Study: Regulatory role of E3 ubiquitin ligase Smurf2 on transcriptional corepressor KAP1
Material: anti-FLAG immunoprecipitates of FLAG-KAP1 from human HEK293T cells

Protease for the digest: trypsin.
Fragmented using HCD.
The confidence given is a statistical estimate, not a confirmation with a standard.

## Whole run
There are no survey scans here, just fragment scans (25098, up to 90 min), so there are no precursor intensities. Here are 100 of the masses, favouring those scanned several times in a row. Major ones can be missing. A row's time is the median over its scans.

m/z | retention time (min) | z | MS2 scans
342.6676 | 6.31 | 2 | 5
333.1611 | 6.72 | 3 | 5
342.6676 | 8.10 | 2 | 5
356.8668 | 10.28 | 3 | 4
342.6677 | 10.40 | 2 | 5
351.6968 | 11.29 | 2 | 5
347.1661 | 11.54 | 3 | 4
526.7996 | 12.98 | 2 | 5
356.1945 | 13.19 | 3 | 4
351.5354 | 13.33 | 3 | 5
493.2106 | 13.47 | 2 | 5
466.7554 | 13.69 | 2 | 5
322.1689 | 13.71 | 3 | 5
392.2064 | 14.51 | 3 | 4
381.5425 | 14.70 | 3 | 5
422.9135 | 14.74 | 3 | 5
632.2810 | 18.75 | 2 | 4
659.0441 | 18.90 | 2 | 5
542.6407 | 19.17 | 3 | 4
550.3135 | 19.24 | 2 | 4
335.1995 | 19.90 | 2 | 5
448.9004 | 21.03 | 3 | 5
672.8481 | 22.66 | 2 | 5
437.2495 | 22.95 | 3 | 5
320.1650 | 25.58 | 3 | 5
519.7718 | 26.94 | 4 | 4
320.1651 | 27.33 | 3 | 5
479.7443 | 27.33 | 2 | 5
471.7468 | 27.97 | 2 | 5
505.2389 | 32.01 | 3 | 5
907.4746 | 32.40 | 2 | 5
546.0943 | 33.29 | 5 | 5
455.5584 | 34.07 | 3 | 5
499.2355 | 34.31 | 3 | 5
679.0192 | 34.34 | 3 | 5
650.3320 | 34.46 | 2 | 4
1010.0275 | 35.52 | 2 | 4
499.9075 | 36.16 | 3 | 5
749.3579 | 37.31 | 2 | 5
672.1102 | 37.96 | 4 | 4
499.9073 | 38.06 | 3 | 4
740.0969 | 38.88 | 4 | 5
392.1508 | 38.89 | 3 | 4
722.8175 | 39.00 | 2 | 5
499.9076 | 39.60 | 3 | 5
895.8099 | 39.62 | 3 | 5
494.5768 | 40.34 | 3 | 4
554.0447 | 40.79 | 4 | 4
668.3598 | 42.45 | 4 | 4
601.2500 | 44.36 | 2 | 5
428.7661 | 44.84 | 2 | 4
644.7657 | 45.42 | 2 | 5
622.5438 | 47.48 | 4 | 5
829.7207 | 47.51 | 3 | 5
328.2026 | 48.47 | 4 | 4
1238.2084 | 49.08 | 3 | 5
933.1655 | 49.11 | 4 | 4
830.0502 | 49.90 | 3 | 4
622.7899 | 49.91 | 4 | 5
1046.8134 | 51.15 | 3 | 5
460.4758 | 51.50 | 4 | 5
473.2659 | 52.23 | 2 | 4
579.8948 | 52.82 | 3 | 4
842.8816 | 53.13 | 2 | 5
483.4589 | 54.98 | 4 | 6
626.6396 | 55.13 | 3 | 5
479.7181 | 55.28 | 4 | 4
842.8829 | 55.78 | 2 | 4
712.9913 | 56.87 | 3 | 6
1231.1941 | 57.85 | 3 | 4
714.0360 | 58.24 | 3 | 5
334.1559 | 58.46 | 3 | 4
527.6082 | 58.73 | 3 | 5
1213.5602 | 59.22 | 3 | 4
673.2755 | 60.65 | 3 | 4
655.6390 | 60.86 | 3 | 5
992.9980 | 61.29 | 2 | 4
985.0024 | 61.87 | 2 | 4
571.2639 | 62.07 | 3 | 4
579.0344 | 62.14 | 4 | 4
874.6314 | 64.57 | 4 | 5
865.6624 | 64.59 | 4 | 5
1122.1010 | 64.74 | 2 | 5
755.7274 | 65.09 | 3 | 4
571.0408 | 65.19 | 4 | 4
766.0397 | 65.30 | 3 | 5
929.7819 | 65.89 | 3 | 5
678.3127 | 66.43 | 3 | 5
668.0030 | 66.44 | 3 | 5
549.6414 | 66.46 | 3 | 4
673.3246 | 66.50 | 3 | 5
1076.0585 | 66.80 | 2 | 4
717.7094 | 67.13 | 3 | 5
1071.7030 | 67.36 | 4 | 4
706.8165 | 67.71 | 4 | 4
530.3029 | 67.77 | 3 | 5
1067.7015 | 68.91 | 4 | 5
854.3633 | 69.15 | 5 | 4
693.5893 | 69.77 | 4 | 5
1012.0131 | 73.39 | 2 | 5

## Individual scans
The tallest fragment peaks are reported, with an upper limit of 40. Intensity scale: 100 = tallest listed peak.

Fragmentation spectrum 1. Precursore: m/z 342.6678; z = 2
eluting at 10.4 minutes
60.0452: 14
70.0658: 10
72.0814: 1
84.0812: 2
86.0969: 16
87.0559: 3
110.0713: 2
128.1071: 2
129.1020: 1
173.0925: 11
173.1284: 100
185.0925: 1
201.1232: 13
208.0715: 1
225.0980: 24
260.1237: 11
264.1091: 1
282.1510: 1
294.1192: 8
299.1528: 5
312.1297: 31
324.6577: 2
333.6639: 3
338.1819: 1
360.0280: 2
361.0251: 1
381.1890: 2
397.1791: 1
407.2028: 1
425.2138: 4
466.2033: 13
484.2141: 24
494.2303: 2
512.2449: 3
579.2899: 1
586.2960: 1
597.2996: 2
Annotated peaks: a2 (173.13) | int(SHS) (312.13) | y5 (484.21) | int(SH) (225.10) | immonium L/I (86.10) | a1 (60.05) | b2 (201.12) | y5-H2O (466.20) | y2 (173.09) | y3 (260.12) | immonium P (70.07) | int(SHS-H2O) (294.12) | y6²⁺ (299.15) | b4 (425.21) | p-H2O²⁺ (333.66) | b5 (512.24) | y6 (597.30) | immonium H (110.07) | b5-H2O (494.23) | y6-H2O (579.29) | int(LSH) (338.18) | b4-H2O (407.20) | int(SP) (185.09) | y4 (397.18)
Proposed sequence: SLSHSPG
Match probability: 99%

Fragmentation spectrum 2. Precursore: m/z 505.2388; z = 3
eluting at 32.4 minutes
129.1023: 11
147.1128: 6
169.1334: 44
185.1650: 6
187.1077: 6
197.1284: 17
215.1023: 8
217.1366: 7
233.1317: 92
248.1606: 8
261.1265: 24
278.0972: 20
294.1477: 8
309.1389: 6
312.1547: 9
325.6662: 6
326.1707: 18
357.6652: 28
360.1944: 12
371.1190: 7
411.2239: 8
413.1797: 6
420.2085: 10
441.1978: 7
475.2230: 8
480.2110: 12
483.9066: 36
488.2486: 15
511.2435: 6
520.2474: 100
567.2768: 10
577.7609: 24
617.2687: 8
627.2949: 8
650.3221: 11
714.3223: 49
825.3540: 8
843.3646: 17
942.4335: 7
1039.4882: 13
Annotated peaks: y9²⁺ (520.25) | a2 (233.13) | y6 (714.32) | p-CH4SO³⁺ (483.91) | y6²⁺ (357.67) | y10²⁺ (577.76) | b2 (261.13) | int(PVE) (326.17) | y7 (843.36) | b2-CH4SO (197.13) | y9-CH4SO²⁺ (488.25) | y9 (1039.49) | y4 (480.21) | b3 (360.19) | y6-CH4SO (650.32) | y1-H2O (129.10) | int(VDP) (312.15) | y7-H2O (825.35) | y11²⁺ (627.29) | y5 (617.27) | b4 (475.22) | b4-CH4SO (411.22) | y2 (294.15) | int(VD) (215.10) | int(DPVE) (441.20) | y8 (942.43) | int(VD-CO) (187.11) | y9-H2O²⁺ (511.24) | y5²⁺ (309.14) | y1 (147.11) | y6-CH4SO²⁺ (325.67) | y7-H2O²⁺ (413.18)
Proposed sequence: M(+15.99)IVDPVEPHGEM(+15.99)K
Match probability: 99%
Source protein: Transcription intermediary factor 1-beta (TRIM28, Q13263)

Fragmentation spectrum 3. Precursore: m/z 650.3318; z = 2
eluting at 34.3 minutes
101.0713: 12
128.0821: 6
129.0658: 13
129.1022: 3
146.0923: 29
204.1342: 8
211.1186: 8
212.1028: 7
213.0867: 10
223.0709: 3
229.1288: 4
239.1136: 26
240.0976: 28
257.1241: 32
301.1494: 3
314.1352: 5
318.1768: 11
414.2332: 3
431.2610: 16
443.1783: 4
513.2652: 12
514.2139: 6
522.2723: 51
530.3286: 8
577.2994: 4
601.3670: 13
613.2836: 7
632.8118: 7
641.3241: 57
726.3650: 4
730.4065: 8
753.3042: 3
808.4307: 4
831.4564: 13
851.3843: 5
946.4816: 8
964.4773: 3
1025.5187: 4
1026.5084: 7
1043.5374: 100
Annotated peaks: y10 (1043.54) | p-H2O²⁺ (641.32) | y10²⁺ (522.27) | b2 (257.12) | b2-NH3 (240.10) | b2-H2O (239.11) | y4 (431.26) | y6 (601.37) | y8 (831.46) | y10-H2O²⁺ (513.27) | a1 (101.07) | y3 (318.18) | int(PD) (213.09) | y2 (204.13) | y5 (530.33) | y7 (730.41) | y9 (946.48) | y10-NH3 (1026.51) | int(PDTEAV) (613.28) | int(PDTEA) (514.21) | b8-H2O (851.38) | int(PDT) (314.14) | y10-H2O (1025.52) | y11-H2O²⁺ (577.30) | a2 (229.13) | int(PDTE) (443.18) | y1-H2O (129.10) | y4-NH3 (414.23) | b9-H2O (964.48) | y3-NH3 (301.15) | b7-NH3 (753.30)
Proposed sequence: QQPDTEAVLNGK
Match probability: 99%
Source protein: Methylosome subunit pICln (CLNS1A, P54105)

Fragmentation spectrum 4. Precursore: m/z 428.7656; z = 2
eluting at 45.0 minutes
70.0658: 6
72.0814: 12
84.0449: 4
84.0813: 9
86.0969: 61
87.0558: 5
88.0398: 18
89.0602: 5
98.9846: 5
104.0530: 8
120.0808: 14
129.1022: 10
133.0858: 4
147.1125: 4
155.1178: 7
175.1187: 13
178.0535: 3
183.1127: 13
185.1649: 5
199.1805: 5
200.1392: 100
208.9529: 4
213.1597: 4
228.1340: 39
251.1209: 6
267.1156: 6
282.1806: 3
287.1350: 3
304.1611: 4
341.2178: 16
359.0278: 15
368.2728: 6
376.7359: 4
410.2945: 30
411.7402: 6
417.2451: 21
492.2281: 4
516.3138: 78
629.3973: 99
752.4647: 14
Annotated peaks: a2 (200.14) | y5 (629.40) | y4 (516.31) | immonium L/I (86.10) | b2 (228.13) | b3 (341.22) | y1-H2O (129.10) | immonium K-NH3 (84.08) | a1 (87.06) | y1 (147.11) | immonium Q-NH3 (84.04)
Proposed sequence: NIIQQLK
Match probability: 15%
Alternative assignments: NILQQIK - 15%
I/L variants: identical fragment masses.
Source protein: RING finger protein 214 (RNF214, Q8ND24) (or a close relative), if the peptide is right

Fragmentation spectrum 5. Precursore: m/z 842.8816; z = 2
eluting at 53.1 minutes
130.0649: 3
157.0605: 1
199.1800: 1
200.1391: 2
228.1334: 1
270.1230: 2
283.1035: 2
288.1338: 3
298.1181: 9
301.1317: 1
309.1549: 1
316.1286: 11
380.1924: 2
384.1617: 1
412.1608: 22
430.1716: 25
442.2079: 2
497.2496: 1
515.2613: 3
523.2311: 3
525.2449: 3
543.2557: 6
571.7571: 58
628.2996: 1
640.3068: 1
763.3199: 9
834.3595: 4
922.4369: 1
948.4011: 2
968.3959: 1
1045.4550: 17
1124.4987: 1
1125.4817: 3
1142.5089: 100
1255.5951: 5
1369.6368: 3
Annotated peaks: y10 (1142.51) | y10²⁺ (571.76) | b3 (430.17) | b3-H2O (412.16) | y9 (1045.46) | b2 (316.13) | b2-H2O (298.12) | y6 (763.32) | b4 (543.26) | y11 (1255.60) | y7 (834.36) | y9²⁺ (523.23) | y12 (1369.64) | a4 (515.26) | b4-H2O (525.24) | y10-NH3 (1125.48) | a2 (288.13) | int(PPNA) (380.19) | int(NL-CO) (200.14) | y8 (948.40) | y11²⁺ (628.30) | int(PPN) (309.15) | y10-H2O (1124.50) | b8 (922.44) | b5 (640.31) | int(WN) (301.13) | int(NL) (228.13)
Proposed sequence: EWNLPPNAPAC(+57.02)MER
Match probability: 99%
Source protein: Methylosome protein WDR77 (WDR77, Q9BQA1)

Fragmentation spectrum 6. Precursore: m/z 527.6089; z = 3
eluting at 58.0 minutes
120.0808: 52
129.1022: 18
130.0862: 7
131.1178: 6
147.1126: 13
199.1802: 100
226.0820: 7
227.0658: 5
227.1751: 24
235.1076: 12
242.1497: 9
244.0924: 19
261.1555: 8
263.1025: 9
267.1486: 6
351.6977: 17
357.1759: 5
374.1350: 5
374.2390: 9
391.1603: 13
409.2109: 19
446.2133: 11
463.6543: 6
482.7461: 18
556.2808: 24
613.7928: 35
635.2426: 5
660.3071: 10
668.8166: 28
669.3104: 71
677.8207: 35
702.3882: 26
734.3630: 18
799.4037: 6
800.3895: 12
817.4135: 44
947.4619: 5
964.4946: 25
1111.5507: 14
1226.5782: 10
Annotated peaks: a2 (199.18) | y11-NH3²⁺ (669.31) | immonium F (120.08) | y7 (817.41) | y11²⁺ (677.82) | y10²⁺ (613.79) | y11-H2O²⁺ (668.82) | y6 (702.39) | y9²⁺ (556.28) | b2 (227.18) | y7²⁺ (409.21) | int(QD) (244.09) | y8²⁺ (482.75) | y12²⁺ (734.36) | y1-H2O (129.10) | y6²⁺ (351.70) | y9 (1111.55) | int(QDF) (391.16) | y1 (147.11) | int(DF-CO) (235.11) | y7-NH3 (800.39) | y10 (1226.58) | int(LQ) (242.15) | int(DF) (263.10) | y3 (374.24) | y2 (261.16) | y1-NH3 (130.09) | y7-H2O (799.40) | int(LQD) (357.18) | y8-NH3 (947.46)
Proposed sequence: LLQDFFN(+0.98)GRDLNK
Match probability: 99%
Source protein: Heat shock 70 kDa protein 1A (HSPA1A, P0DMV8)

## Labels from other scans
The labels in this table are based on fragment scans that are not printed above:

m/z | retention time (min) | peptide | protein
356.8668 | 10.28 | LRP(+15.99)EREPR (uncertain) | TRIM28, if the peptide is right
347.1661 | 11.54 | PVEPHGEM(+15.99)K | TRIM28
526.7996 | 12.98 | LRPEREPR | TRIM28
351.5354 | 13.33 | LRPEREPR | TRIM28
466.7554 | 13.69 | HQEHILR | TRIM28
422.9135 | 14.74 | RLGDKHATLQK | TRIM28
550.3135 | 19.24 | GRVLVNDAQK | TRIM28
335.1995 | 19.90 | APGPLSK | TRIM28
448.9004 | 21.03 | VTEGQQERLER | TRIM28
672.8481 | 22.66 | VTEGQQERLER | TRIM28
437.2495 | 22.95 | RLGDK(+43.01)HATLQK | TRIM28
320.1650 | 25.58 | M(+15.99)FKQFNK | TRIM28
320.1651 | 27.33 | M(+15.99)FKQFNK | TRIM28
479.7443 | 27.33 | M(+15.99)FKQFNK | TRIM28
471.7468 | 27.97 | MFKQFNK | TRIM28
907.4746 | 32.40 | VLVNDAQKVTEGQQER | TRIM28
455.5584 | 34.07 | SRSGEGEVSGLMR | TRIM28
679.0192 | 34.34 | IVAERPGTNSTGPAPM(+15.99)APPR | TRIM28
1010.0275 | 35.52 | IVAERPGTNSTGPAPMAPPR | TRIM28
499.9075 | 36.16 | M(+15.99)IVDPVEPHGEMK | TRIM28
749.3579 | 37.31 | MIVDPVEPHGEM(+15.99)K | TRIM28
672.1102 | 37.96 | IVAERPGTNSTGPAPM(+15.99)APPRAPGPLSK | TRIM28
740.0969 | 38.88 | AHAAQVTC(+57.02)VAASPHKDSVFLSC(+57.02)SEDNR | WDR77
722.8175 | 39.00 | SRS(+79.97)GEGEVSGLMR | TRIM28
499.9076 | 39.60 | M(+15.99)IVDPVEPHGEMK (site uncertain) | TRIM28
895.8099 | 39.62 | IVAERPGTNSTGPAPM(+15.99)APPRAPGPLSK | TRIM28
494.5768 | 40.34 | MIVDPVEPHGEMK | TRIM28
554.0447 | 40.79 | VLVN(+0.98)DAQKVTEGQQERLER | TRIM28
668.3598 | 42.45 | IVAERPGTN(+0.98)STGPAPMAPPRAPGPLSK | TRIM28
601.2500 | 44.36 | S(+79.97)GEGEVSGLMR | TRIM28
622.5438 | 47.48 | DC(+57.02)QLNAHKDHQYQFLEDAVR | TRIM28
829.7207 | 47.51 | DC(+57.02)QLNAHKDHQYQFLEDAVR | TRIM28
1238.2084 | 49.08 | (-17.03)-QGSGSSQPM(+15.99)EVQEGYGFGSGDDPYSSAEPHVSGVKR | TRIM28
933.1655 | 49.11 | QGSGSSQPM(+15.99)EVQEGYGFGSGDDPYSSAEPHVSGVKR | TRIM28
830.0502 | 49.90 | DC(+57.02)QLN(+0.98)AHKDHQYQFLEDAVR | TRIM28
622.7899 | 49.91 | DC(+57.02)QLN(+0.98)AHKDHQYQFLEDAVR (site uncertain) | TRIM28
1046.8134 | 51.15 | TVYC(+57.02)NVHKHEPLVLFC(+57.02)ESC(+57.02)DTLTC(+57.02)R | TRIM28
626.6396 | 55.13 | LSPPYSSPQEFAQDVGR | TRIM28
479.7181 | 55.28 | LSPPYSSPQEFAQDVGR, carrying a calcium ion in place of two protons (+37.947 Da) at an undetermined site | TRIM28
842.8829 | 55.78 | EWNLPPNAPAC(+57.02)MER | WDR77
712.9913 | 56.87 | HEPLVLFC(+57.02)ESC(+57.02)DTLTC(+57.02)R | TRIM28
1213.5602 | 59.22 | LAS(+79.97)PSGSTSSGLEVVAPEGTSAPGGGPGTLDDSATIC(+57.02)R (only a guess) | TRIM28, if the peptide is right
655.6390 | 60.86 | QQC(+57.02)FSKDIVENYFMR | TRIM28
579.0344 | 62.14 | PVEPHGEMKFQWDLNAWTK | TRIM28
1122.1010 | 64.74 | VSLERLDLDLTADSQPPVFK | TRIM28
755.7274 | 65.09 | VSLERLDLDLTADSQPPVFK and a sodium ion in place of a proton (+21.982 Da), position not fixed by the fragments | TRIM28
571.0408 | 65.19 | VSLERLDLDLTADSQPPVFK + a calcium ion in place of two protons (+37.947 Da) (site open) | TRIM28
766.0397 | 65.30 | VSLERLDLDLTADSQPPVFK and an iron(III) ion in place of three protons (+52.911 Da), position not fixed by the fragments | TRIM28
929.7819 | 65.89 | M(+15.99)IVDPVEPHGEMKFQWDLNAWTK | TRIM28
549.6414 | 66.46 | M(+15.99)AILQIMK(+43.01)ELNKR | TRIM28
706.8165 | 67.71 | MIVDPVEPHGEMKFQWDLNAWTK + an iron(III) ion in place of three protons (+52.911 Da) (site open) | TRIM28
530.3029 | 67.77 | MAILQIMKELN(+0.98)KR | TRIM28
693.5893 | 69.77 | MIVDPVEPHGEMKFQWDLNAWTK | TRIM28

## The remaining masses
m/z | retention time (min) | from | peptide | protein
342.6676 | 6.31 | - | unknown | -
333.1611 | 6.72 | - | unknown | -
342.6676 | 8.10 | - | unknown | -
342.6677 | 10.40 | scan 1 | SLSHSPG | -
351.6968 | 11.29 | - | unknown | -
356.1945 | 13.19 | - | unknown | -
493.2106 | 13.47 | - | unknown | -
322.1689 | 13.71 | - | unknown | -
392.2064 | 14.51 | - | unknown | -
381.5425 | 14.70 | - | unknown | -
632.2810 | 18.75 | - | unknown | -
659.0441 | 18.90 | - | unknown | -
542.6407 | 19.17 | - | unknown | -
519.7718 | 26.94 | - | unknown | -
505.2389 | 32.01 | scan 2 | M(+15.99)IVDPVEPHGEM(+15.99)K | TRIM28
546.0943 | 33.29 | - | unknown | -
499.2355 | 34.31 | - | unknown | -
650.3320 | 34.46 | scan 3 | QQPDTEAVLNGK | CLNS1A
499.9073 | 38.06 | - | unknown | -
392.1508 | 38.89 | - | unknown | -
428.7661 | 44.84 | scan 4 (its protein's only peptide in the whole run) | NIIQQLK (only a guess) | RNF214 (or a close relative), if the peptide is right (rests on one peptide)
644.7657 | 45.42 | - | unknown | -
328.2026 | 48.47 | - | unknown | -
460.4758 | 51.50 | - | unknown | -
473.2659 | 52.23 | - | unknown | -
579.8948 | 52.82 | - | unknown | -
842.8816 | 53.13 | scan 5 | EWNLPPNAPAC(+57.02)MER | WDR77
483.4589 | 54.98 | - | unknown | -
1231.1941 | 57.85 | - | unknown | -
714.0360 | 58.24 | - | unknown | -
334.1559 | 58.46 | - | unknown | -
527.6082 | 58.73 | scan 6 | LLQDFFN(+0.98)GRDLNK | HSPA1A
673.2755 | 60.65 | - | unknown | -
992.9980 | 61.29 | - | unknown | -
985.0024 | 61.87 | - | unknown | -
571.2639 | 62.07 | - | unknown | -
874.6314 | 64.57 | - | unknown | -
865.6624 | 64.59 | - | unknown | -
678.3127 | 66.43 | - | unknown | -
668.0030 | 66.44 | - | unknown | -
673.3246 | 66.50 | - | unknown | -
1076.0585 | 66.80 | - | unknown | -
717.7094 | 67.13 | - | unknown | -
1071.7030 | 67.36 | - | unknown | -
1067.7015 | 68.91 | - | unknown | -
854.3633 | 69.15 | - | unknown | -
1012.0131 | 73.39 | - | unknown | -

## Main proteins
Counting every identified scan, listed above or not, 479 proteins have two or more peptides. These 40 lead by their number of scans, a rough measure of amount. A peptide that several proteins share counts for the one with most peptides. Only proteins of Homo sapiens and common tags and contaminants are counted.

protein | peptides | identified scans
Transcription intermediary factor 1-beta (TRIM28, Q13263) | 370 | 2942
Kinesin-like protein KIF11 (KIF11, P52732) | 106 | 240
Heat shock 70 kDa protein 1A (HSPA1A, P0DMV8) | 71 | 218
Heat shock cognate 71 kDa protein (HSPA8, P11142) | 52 | 165
Protein arginine N-methyltransferase 5 (PRMT5, O14744) | 46 | 141
Methylosome protein WDR77 (WDR77, Q9BQA1) | 22 | 141
Stress-70 protein, mitochondrial (HSPA9, P38646) | 50 | 103
Endoplasmic reticulum chaperone BiP (HSPA5, P11021) | 48 | 102
Keratin, type II cytoskeletal 1 (KRT1, P04264), a common contaminant | 55 | 83
Tubulin beta chain (TUBB, P07437) | 35 | 76
Chromobox protein homolog 3 (CBX3, Q13185) | 25 | 76
Protein phosphatase 1B (PPM1B, O75688) | 33 | 67
Keratin, type I cytoskeletal 9 (KRT9, P35527), a common contaminant | 35 | 62
Keratin, type I cytoskeletal 10 (KRT10, P13645), a common contaminant | 37 | 56
Serine/threonine-protein kinase 38 (STK38, Q15208) | 38 | 54
Tubulin alpha-1A chain (TUBA1A, Q71U36) (or a close relative) | 31 | 51
E3 ubiquitin-protein ligase TRIM33 (TRIM33, Q9UPN9) | 38 | 45
Zinc finger protein 8 (ZNF8, P17098) | 30 | 45
Serine/threonine-protein phosphatase 2A 65 kDa regulatory subunit A alpha isoform (PPP2R1A, P30153) | 31 | 44
Large ribosomal subunit protein uL4 (RPL4, P36578) | 30 | 44
Trypsin (P00761, Sus scrofa), a common contaminant | 12 | 43
Immunoglobulin G-binding protein G (spg, P06654, Streptococcus sp.), a common contaminant | 15 | 42
RB-associated KRAB zinc finger protein (RBAK, Q9NYW8) | 31 | 41
BTB/POZ domain-containing protein KCTD5 (KCTD5, Q9NXV2) | 18 | 41
Zinc finger protein 195 (ZNF195, O14628) | 27 | 40
Nucleolin (NCL, P19338) | 32 | 37
Large ribosomal subunit protein uL3 (RPL3, P39023) | 25 | 35
Small ribosomal subunit protein eS1 (RPS3A, P61247) | 24 | 35
Zinc finger protein 552 (ZNF552, Q9H707) | 23 | 35
Methylosome subunit pICln (CLNS1A, P54105) | 8 | 35
Heat shock 70 kDa protein 4 (HSPA4, P34932) | 31 | 34
Keratin, type II cytoskeletal 2 epidermal (KRT2, P35908), a common contaminant | 29 | 34
Elongation factor 1-alpha 1 (EEF1A1, P68104) (or a close relative) | 23 | 32
Polyadenylate-binding protein 1 (PABPC1, P11940) | 25 | 31
Probable ATP-dependent RNA helicase DDX41 (DDX41, Q9UJV9) | 26 | 30
ADP/ATP translocase 2 (SLC25A5, P05141) | 25 | 30
Albumin (ALB, P02769, Bos taurus), a common contaminant | 24 | 30
Serine/threonine-protein phosphatase 2A 55 kDa regulatory subunit B alpha isoform (PPP2R2A, P63151) | 22 | 29
Filamin-A (FLNA, P21333) | 25 | 27
Spindlin-1 (SPIN1, Q9Y657) | 17 | 27